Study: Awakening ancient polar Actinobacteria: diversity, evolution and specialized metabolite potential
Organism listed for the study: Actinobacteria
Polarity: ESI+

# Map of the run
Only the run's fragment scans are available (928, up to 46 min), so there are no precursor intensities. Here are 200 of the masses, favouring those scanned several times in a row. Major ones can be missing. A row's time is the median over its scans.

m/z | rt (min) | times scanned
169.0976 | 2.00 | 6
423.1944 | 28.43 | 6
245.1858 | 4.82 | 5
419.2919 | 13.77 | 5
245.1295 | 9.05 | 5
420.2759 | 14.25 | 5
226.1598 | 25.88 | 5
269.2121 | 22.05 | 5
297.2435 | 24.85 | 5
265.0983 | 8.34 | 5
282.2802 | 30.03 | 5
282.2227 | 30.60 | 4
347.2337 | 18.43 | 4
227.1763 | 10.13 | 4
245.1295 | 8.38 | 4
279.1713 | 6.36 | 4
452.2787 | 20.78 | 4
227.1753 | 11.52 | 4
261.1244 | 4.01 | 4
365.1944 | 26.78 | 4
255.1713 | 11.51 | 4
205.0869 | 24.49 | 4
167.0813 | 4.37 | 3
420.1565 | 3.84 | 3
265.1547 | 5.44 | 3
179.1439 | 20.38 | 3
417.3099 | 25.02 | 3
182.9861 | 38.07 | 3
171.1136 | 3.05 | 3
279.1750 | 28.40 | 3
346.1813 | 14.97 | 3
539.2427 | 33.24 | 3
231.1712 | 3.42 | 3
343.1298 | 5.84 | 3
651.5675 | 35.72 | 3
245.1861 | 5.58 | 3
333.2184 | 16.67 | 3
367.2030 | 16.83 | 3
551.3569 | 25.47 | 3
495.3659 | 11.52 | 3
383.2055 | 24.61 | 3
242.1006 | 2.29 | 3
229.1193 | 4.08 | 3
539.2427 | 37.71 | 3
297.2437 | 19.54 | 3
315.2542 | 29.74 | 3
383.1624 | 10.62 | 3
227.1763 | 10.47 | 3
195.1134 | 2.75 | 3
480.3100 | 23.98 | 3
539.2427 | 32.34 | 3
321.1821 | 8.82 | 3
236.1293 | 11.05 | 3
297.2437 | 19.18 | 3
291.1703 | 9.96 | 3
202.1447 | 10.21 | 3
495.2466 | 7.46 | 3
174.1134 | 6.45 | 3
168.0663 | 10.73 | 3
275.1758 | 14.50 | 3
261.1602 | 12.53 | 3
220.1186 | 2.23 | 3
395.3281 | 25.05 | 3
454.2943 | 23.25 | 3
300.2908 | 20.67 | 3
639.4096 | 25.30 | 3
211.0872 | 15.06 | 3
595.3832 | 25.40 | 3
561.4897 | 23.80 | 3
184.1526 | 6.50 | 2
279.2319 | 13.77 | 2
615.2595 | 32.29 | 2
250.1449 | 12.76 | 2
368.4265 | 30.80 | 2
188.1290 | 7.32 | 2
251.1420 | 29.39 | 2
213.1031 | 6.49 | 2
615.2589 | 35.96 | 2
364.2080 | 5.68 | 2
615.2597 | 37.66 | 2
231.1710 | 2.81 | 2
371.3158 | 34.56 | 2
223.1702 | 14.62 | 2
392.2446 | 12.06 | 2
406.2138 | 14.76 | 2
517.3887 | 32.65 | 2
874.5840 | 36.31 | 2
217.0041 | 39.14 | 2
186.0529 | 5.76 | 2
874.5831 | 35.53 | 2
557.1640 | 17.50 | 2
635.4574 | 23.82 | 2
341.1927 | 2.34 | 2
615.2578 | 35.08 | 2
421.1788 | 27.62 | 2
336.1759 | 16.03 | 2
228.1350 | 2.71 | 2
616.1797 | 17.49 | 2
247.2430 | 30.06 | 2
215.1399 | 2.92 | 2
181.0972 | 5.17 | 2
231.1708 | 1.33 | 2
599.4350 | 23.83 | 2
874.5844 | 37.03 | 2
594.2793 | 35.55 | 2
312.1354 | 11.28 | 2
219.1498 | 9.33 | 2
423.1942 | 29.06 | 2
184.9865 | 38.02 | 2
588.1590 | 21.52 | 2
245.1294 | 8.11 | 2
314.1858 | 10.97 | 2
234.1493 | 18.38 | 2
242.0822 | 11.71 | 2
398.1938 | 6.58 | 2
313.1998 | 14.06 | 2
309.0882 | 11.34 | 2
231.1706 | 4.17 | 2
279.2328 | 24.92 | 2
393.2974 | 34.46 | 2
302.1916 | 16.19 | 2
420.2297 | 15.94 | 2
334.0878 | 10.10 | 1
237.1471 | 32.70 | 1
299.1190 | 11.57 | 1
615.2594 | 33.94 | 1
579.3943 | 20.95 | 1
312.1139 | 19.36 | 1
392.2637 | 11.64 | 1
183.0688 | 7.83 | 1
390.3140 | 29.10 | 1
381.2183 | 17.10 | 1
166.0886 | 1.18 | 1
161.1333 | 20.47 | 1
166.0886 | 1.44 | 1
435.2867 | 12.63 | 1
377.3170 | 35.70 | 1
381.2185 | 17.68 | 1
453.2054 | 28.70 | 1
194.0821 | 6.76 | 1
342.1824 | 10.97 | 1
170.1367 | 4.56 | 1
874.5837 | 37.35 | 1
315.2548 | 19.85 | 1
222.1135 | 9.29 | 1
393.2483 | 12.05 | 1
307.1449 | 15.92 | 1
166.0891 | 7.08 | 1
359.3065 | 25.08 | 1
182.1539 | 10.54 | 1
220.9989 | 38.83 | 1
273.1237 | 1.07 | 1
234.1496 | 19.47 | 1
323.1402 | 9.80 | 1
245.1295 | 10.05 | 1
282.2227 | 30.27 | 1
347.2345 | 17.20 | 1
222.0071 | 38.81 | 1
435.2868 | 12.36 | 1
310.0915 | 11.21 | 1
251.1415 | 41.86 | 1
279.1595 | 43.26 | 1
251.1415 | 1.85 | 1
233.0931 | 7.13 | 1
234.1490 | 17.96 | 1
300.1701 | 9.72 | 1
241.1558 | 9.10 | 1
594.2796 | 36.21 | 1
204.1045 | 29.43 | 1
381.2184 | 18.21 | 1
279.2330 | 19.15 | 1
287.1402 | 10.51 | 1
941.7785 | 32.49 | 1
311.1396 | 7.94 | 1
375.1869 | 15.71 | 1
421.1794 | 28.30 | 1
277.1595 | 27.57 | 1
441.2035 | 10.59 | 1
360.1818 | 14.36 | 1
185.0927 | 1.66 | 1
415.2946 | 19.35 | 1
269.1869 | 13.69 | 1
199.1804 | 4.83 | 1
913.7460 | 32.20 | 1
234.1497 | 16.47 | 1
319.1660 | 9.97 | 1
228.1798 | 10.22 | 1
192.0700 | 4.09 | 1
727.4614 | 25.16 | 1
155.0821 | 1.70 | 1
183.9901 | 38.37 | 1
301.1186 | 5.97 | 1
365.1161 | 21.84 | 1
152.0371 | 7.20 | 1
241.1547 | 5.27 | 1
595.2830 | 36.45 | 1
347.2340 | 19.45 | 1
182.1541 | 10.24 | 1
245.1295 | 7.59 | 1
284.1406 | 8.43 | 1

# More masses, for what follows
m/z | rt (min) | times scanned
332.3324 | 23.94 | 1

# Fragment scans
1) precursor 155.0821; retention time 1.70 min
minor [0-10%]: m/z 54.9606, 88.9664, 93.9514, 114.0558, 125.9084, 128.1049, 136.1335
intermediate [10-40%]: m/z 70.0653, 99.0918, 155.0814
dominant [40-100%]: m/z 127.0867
Mass differences fit CO to 127.0867. Assigned product ions: 127.0867 C6H11N2O+, 114.0558 C5H8NO2+, 99.0918 C5H11N2+, 70.0653 C4H8N+. Tentatively Cyclo-prolylglycine, O=C1NCC(=O)N2CCCC12 or a related isomer (C7H10N2O2, [M+H]+).

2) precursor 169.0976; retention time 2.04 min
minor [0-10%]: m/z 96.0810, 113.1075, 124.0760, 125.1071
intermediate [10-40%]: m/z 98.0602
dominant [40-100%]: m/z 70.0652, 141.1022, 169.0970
Mass differences fit CO to 141.1022. Fragment formulas: 141.1022 C7H13N2O+, 70.0652 C4H8N+. Tentatively Cyclo(-Ala-Pro), CC1N=C(O)C2CCCN2C1=O (C8H12N2O2, [M+H]+). Likely class: Carboxylic acids and derivatives.
Possible structures for C8H12N2O2 [M+H]+ (probability):
  0.68 Cyclo(-Ala-Pro), CC1N=C(O)C2CCCN2C1=O
  0.03 CC1C(=O)NC(=O)C2CCCN12
  0.29 none of these

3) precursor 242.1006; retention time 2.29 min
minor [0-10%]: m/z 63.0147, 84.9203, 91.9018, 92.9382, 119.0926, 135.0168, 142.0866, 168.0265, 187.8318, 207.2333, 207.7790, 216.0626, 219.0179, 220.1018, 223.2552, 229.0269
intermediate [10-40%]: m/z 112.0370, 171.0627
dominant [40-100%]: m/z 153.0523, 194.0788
Assigned product ions: 194.0788 C8H13NNaO3+, 171.0627 C6H12NaO4+, 168.0265 C5H7NNaO4+, 153.0523 C6H10NaO3+, 142.0866 C7H12NO2+, 112.0370 C3H7NNaO2+. Tentatively pantothenic acid, CC(C)(CO)C(O)C(=O)NCCC(=O)O (C9H17NO5, [M+Na]+).
Possible structures for C9H17NO5 [M+Na]+ (probability):
  0.68 pantothenic acid, CC(C)(CO)C(O)C(=O)NCCC(=O)O
  0.04 2-[(2,4-dihydroxy-3,3-dimethylbutanoyl)amino]propanoic acid, CC(NC(=O)C(O)C(C)(C)CO)C(=O)O
  0.28 none of these

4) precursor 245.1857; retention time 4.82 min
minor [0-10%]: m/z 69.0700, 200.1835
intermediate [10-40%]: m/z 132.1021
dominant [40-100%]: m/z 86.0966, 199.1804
Assigned product ions: 199.1804 C11H23N2O+, 86.0966 C5H12N+. Likely formula C12H24N2O3 ([M+H]+, ion C12H25N2O3+). Likely class: Carboxylic acids and derivatives.
Possible structures for C12H24N2O3 [M+H]+ (probability):
  0.07 H-Leu-Ile-OH, CCC(C)C(NC(=O)C(N)CC(C)C)C(=O)O
  0.07 Isoleucylisoleucine, CCC(C)C(N)C(=O)NC(C(=O)O)C(C)CC
  0.05 Leucylleucine, CC(C)CC(N)C(=O)NC(CC(C)C)C(=O)O
  0.04 H-Ile-Leu-OH, CCC(C)C(N)C(=O)NC(CC(C)C)C(=O)O
  0.77 none of these

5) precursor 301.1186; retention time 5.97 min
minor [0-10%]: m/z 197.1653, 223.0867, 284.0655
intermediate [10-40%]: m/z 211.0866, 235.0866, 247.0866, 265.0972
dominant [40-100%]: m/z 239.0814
Mass differences fit 2 H2O to 265.0972, 3 H2O to 247.0866. Fragment formulas: 247.0866 C16H11N2O+, 239.0814 C14H11N2O2+, 235.0866 C15H11N2O+, 211.0866 C13H11N2O+. Tentatively 3,4,5-trihydroxy-1-(9H-pyrido[3,4-b]indol-1-yl)pentan-1-one, O=C(CC(O)C(O)CO)c1nccc2c1[nH]c1ccccc12 (C16H16N2O4, [M+H]+). Likely class: Harmala alkaloids.
Possible structures for C16H16N2O4 [M+H]+ (probability):
  0.54 3,4,5-trihydroxy-1-(9H-pyrido[3,4-b]indol-1-yl)pentan-1-one, O=C(CC(O)C(O)CO)c1nccc2c1[nH]c1ccccc12
  0.08 3,4,5-trihydroxy-2-(9H-pyrido[3,4-b]indol-1-yl)pentanal, O=CC(c1nccc2c1[nH]c1ccccc12)C(O)C(O)CO
  0.38 none of these

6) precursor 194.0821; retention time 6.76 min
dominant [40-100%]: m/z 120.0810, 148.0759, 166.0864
Mass differences fit CO to 166.0864, CH2O2 to 148.0759, C2H2O3 to 120.0810. [M+H]+ of C10H11NO3, probably N-Formyl-phenylalanine, O=CNC(Cc1ccccc1)C(=O)O.
Possible structures for C10H11NO3 [M+H]+ (probability):
  0.76 N-Formyl-phenylalanine, O=CNC(Cc1ccccc1)C(=O)O
  0.03 N-formyl-2-hydroxy-3-phenylpropanamide, O=CNC(=O)C(O)Cc1ccccc1
  0.21 none of these

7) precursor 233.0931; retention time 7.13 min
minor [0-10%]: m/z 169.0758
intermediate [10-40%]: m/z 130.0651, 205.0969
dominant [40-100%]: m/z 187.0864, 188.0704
Mass differences fit CO to 205.0969, CH3NO to 188.0704, CH2O2 to 187.0864. Fragments: 205.0969 C11H13N2O2+, 188.0704 C11H10NO2+, 187.0864 C11H11N2O+, 169.0758 C11H9N2+, 130.0651 C9H8N+. Tentatively O=CNC(Cc1c[nH]c2ccccc12)C(=O)O (C12H12N2O3, [M+H]+). Likely class: Carboxylic acids and derivatives.
Possible structures for C12H12N2O3 [M+H]+ (probability):
  0.55 O=CNC(Cc1c[nH]c2ccccc12)C(=O)O
  0.45 none of these

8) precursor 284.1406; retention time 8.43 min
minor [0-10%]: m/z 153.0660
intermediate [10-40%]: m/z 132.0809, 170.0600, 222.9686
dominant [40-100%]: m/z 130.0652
Peaks explained: 170.0600 C11H8NO+, 130.0652 C9H8N+. [M+H]+ of C16H17N3O2: cyclo(L-Trp-L-Pro), O=C1NC(Cc2c[nH]c3ccccc23)C(=O)N2CCCC12, or an isomer much like it. Likely class: Carboxylic acids and derivatives.

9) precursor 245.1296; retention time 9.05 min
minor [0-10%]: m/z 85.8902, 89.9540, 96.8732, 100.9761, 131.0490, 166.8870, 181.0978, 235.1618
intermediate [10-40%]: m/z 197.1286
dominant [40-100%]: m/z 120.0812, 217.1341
Peaks explained: 217.1341 C13H17N2O+, 120.0812 C8H10N+. [M+H]+ of C14H16N2O2: cyclo(L-Phe-D-Pro), O=C1NC(Cc2ccccc2)C(=O)N2CCCC12, or an isomer much like it. Likely class: Carboxylic acids and derivatives.

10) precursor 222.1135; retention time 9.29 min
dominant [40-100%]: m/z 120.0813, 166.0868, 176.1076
Mass differences fit CH2O2 to 176.1076. Fragments: 166.0868 C9H12NO2+, 120.0813 C8H10N+. [M+H]+ of C12H15NO3, probably 3-phenyl-2-(propanoylamino)propanoic acid, CCC(=O)NC(Cc1ccccc1)C(=O)O. Likely class: Carboxylic acids and derivatives.
Possible structures for C12H15NO3 [M+H]+ (probability):
  0.74 3-phenyl-2-(propanoylamino)propanoic acid, CCC(=O)NC(Cc1ccccc1)C(=O)O
  0.26 none of these

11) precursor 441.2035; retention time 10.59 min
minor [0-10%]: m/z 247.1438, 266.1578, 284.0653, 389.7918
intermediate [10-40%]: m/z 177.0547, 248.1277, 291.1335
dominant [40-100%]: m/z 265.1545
Peaks explained: 291.1335 C15H19N2O4+, 265.1545 C14H21N2O3+, 248.1277 C14H18NO3+, 247.1438 C14H19N2O2+, 177.0547 C10H9O3+. Tentatively Diferuloyl putrescine, COc1cc(C=CC(=O)NCCCCNC(=O)C=Cc2ccc(O)c(OC)c2)ccc1O (C24H28N2O6, [M+H]+).
Possible structures for C24H28N2O6 [M+H]+ (probability):
  0.56 Diferuloyl putrescine, COc1cc(C=CC(=O)NCCCCNC(=O)C=Cc2ccc(O)c(OC)c2)ccc1O
  0.04 COc1ccc(C=CC(=O)NCCCCNC(=O)C=Cc2ccc(OC)c(O)c2)cc1O
  0.40 none of these

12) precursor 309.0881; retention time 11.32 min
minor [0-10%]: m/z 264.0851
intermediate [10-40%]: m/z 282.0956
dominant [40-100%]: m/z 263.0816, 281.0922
Mass differences fit CO to 281.0922, CH2O2 to 263.0816. Peaks explained: 281.0922 C16H13N2O3+, 263.0816 C16H11N2O2+. [M+H]+ of C17H12N2O4, probably Flazin, O=C(O)c1cc2c([nH]c3ccccc32)c(-c2ccc(CO)o2)n1.
Possible structures for C17H12N2O4 [M+H]+ (probability):
  0.76 Flazin, O=C(O)c1cc2c([nH]c3ccccc32)c(-c2ccc(CO)o2)n1
  0.24 none of these

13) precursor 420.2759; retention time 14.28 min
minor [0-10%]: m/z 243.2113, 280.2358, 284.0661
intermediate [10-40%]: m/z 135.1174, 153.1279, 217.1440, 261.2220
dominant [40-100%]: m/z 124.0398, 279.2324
Likely formula C24H37NO5 ([M+H]+, ion C24H38NO5+).

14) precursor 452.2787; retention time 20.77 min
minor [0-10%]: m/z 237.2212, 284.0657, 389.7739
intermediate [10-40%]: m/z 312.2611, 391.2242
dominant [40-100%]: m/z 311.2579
Fragments: 391.2242 C19H36O6P+, 311.2579 C19H35O3+, 237.2212 C16H29O+. lysophosphatidylethanolamine; LPE 16:1; C21H42NO7P; [M+H]+.

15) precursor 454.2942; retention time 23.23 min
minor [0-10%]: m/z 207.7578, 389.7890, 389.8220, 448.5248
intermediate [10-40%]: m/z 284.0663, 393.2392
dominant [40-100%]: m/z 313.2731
Peaks explained: 393.2392 C19H38O6P+, 313.2731 C19H37O3+. lysophosphatidylethanolamine; LPE 16:0; C21H44NO7P; [M+H]+. Branching and the place of the chain on the backbone are not determined.

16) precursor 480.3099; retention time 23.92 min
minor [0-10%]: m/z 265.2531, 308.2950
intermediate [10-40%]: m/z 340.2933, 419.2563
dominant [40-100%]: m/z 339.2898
Assigned product ions: 419.2563 C21H40O6P+, 339.2898 C21H39O3+, 265.2531 C18H33O+. Level 3: LPE 18:1 | C23H46NO7P | [M+H]+.

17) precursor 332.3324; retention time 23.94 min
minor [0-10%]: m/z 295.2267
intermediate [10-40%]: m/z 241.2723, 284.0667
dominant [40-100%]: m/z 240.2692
Likely Benzyl-dimethyl-tetradecylammonium, CCCCCCCCCCCCCC[N+](C)(C)Cc1ccccc1 or a close isomer (C23H42N, [M]+). Likely class: Benzene and substituted derivatives. A better scan would help confirm this.

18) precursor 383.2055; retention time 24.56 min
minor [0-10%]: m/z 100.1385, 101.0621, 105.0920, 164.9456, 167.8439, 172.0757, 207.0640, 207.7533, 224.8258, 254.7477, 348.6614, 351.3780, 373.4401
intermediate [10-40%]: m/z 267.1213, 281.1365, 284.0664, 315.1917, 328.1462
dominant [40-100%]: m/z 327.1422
Mass differences fit C4H8 to 327.1422. Fragment formulas: 327.1422 C14H24NaO7+, 281.1365 C13H22NaO5+, 267.1213 C12H20NaO5+, 207.0640 C9H12NaO4+, 105.0920 C5H13O2+. Tentatively Tributyl citrate, CCCCOC(=O)CC(O)(CC(=O)OCCCC)C(=O)OCCCC (C18H32O7, [M+Na]+).
Possible structures for C18H32O7 [M+Na]+ (probability):
  0.62 Tributyl citrate, CCCCOC(=O)CC(O)(CC(=O)OCCCC)C(=O)OCCCC
  0.07 C#CCOCCOCCOCCOCCOCCC(=O)OC(C)(C)C
  0.04 tris(2-methylpropyl) 2-hydroxypropane-1,2,3-tricarboxylate, CC(C)COC(=O)CC(O)(CC(=O)OCC(C)C)C(=O)OCC(C)C
  0.03 tributan-2-yl 2-hydroxypropane-1,2,3-tricarboxylate, CCC(C)OC(=O)CC(O)(CC(=O)OC(C)CC)C(=O)OC(C)CC
  0.24 none of these

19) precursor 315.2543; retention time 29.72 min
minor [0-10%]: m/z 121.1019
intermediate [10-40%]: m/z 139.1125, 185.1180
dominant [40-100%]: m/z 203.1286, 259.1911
Assigned product ions: 259.1911 C14H27O4+, 203.1286 C10H19O4+, 185.1180 C10H17O3+, 139.1125 C9H15O+, 121.1019 C9H13+. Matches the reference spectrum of Dibutyl sebacate. Formula C18H34O4, ion [M+H]+, structure CCCCOC(=O)CCCCCCCCC(=O)OCCCC.

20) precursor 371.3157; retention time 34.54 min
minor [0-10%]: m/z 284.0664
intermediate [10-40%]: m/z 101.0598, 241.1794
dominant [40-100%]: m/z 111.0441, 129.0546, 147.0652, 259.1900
Fragments: 259.1900 C14H27O4+, 147.0652 C6H11O4+, 129.0546 C6H9O3+, 111.0441 C6H7O2+. Tentative: Di(2-ethylhexyl) adipate (C22H42O4, [M+H]+), CCCCC(CC)COC(=O)CCCCC(=O)OCC(CC)CCCC, or a close isomer.

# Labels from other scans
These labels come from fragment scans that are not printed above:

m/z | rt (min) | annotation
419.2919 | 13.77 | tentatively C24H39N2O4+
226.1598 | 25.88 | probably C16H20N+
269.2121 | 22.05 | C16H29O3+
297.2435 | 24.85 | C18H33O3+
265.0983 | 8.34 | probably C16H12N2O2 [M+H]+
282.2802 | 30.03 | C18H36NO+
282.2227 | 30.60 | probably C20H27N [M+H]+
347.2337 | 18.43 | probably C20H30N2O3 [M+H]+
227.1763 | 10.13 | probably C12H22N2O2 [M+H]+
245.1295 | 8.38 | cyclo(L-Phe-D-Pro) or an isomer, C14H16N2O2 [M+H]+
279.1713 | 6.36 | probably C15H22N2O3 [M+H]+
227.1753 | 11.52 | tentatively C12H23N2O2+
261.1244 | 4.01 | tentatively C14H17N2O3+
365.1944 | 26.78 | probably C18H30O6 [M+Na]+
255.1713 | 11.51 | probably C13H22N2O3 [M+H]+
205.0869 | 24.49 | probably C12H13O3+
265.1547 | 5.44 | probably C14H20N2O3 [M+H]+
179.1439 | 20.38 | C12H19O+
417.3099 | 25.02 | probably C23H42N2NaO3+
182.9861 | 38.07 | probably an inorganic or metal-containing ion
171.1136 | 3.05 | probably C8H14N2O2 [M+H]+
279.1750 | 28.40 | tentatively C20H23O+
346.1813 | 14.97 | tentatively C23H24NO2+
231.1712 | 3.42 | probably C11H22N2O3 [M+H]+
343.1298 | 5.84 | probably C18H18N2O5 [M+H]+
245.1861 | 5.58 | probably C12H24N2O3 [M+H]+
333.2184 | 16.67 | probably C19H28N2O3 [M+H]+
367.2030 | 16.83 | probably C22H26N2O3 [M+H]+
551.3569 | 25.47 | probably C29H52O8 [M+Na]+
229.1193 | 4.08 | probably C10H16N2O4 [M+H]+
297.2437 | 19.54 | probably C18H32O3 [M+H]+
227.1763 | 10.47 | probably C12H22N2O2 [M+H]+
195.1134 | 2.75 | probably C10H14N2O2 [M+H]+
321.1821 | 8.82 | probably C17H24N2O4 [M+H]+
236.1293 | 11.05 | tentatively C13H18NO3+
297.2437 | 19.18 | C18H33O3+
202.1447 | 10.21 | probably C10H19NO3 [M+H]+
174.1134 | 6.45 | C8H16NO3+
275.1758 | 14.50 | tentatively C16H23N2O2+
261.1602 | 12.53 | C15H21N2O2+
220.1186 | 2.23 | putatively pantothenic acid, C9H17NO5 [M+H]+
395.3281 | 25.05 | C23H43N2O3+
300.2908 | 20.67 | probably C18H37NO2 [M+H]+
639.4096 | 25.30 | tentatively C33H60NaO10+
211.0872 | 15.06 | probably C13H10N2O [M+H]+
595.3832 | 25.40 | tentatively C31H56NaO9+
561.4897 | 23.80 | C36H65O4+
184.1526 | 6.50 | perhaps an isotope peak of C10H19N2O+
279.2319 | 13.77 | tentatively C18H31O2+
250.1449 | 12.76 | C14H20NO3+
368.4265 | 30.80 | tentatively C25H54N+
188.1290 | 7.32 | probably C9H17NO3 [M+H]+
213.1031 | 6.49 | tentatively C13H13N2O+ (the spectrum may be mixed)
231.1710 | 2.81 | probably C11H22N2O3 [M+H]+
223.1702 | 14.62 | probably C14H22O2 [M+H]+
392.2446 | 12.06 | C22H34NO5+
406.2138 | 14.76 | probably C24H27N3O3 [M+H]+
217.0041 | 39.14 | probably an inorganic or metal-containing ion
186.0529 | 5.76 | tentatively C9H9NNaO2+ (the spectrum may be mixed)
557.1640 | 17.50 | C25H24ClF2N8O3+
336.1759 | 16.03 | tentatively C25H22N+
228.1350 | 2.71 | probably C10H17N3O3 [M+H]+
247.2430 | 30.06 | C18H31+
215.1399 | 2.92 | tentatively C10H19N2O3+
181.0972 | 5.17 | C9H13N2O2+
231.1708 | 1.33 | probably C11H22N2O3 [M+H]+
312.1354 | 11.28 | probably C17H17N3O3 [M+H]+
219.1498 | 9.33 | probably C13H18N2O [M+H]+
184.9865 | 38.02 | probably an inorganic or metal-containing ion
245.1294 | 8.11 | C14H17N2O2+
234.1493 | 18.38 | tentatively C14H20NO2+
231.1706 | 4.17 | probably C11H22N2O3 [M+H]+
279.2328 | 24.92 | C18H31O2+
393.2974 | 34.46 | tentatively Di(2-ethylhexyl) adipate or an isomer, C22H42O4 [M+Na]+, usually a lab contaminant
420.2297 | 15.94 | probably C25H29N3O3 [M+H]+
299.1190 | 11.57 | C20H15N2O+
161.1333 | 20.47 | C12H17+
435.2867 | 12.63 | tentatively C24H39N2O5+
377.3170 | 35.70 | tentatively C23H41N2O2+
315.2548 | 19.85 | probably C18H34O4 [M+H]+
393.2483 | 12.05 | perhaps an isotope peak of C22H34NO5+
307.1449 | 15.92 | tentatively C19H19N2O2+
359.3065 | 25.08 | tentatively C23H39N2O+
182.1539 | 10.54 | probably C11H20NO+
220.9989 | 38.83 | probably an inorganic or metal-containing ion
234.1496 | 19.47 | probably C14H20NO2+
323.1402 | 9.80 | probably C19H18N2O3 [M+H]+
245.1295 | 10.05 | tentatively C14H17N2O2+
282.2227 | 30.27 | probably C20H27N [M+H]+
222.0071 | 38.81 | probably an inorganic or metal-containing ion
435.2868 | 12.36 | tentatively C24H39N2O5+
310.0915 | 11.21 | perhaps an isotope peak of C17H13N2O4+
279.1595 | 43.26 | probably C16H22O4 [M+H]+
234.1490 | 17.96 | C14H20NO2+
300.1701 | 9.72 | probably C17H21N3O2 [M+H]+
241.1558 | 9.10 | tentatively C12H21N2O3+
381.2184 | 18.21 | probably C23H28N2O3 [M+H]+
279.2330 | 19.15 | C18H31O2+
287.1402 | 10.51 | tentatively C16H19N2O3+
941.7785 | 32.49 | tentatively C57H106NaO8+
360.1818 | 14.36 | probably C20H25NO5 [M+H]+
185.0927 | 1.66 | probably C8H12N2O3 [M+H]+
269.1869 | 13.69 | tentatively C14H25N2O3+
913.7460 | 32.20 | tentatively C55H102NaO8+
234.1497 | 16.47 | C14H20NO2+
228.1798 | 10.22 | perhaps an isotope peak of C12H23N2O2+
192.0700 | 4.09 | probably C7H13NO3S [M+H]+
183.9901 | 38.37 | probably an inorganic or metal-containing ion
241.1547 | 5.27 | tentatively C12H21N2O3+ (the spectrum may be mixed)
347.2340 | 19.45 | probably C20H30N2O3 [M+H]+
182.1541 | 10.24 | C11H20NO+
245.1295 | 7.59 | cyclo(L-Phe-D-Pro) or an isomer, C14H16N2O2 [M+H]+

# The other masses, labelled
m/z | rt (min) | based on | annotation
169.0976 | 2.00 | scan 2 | tentatively Cyclo(-Ala-Pro), C8H12N2O2 [M+H]+
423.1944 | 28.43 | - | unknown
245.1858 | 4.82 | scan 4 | probably C12H24N2O3 [M+H]+
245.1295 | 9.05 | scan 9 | cyclo(L-Phe-D-Pro) or an isomer, C14H16N2O2 [M+H]+
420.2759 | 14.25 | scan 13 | probably C24H37NO5 [M+H]+
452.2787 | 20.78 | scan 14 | LPE 16:1, C21H42NO7P [M+H]+
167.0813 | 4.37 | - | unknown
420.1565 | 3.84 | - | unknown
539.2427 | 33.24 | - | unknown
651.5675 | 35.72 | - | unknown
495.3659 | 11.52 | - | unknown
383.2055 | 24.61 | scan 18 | tentatively Tributyl citrate, C18H32O7 [M+Na]+, usually a lab contaminant
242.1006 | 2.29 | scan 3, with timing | probably [M+Na]+ of the molecule that gives 220.1186 (putatively pantothenic acid)
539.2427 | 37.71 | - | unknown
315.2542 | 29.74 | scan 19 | putatively Dibutyl sebacate, C18H34O4 [M+H]+, usually a lab contaminant
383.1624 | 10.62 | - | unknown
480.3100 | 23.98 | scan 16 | LPE 18:1, C23H46NO7P [M+H]+
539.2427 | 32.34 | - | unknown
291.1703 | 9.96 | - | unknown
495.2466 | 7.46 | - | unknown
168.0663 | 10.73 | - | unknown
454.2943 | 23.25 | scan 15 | LPE 16:0, C21H44NO7P [M+H]+
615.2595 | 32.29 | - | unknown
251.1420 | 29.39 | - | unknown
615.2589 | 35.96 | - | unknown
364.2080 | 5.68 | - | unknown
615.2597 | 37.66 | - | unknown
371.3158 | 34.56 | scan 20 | tentatively Di(2-ethylhexyl) adipate or an isomer, C22H42O4 [M+H]+, usually a lab contaminant
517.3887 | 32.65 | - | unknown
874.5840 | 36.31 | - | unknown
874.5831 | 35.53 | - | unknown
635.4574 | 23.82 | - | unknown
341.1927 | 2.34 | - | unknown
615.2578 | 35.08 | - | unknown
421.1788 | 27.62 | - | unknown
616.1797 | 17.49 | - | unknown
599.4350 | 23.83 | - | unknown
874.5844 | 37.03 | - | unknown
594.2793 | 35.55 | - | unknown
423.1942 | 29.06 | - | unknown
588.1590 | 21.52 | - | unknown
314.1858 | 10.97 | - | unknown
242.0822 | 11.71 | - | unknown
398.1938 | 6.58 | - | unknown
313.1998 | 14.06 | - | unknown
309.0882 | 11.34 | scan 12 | likely Flazin, C17H12N2O4 [M+H]+
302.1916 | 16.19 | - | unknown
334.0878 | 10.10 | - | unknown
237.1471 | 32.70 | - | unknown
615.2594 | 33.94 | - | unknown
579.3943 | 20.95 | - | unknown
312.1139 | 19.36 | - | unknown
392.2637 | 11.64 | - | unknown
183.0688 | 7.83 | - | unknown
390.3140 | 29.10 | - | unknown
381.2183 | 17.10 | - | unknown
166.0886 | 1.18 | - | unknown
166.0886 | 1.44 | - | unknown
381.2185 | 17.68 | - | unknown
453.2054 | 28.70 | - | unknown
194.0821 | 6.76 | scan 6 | likely N-Formyl-phenylalanine, C10H11NO3 [M+H]+
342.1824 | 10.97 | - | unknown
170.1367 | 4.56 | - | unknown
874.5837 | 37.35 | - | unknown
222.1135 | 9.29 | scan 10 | likely 3-phenyl-2-(propanoylamino)propanoic acid, C12H15NO3 [M+H]+
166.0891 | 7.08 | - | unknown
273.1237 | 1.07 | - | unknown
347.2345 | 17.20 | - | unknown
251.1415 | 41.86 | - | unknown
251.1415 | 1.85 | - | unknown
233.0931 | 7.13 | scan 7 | tentatively O=CNC(Cc1c[nH]c2ccccc12)C(=O)O, C12H12N2O3 [M+H]+
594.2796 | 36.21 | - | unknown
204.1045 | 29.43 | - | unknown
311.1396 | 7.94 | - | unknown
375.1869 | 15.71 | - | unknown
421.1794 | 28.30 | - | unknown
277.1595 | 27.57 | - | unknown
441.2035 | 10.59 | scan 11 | tentatively Diferuloyl putrescine, C24H28N2O6 [M+H]+
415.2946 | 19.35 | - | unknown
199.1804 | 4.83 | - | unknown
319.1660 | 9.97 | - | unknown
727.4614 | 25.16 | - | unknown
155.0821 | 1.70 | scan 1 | tentatively Cyclo-prolylglycine or an isomer, C7H10N2O2 [M+H]+
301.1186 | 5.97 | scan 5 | tentatively 3,4,5-trihydroxy-1-(9H-pyrido[3,4-b]indol-1-yl)pentan-1-one, C16H16N2O4 [M+H]+
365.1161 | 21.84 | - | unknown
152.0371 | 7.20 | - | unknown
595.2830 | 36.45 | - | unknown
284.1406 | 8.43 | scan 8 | cyclo(L-Trp-L-Pro) or an isomer, C16H17N3O2 [M+H]+
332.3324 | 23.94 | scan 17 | likely Benzyl-dimethyl-tetradecylammonium or an isomer, C23H42N [M]+, usually a lab contaminant

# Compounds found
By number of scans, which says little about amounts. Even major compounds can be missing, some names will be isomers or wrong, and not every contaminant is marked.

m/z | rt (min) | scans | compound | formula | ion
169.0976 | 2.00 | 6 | tentatively Cyclo(-Ala-Pro) | C8H12N2O2 | [M+H]+
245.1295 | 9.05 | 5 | cyclo(L-Phe-D-Pro) or an isomer | C14H16N2O2 | [M+H]+
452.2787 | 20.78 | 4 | LPE 16:1 | C21H42NO7P | [M+H]+
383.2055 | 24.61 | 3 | tentatively Tributyl citrate, usually a lab contaminant | C18H32O7 | [M+Na]+
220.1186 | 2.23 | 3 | putatively pantothenic acid | C9H17NO5 | [M+H]+
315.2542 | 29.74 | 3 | putatively Dibutyl sebacate, usually a lab contaminant | C18H34O4 | [M+H]+
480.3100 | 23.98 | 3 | LPE 18:1 | C23H46NO7P | [M+H]+
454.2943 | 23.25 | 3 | LPE 16:0 | C21H44NO7P | [M+H]+
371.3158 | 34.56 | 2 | tentatively Di(2-ethylhexyl) adipate or an isomer, usually a lab contaminant | C22H42O4 | [M+H]+
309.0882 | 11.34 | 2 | likely Flazin | C17H12N2O4 | [M+H]+
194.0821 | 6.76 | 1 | likely N-Formyl-phenylalanine | C10H11NO3 | [M+H]+
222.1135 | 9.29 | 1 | likely 3-phenyl-2-(propanoylamino)propanoic acid | C12H15NO3 | [M+H]+
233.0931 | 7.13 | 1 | tentatively O=CNC(Cc1c[nH]c2ccccc12)C(=O)O | C12H12N2O3 | [M+H]+
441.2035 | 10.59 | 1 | tentatively Diferuloyl putrescine | C24H28N2O6 | [M+H]+
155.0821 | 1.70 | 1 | tentatively Cyclo-prolylglycine or an isomer | C7H10N2O2 | [M+H]+
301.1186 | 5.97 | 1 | tentatively 3,4,5-trihydroxy-1-(9H-pyrido[3,4-b]indol-1-yl)pentan-1-one | C16H16N2O4 | [M+H]+
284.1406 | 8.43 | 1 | cyclo(L-Trp-L-Pro) or an isomer | C16H17N3O2 | [M+H]+
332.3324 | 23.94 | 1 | likely Benzyl-dimethyl-tetradecylammonium or an isomer, usually a lab contaminant | C23H42N | [M]+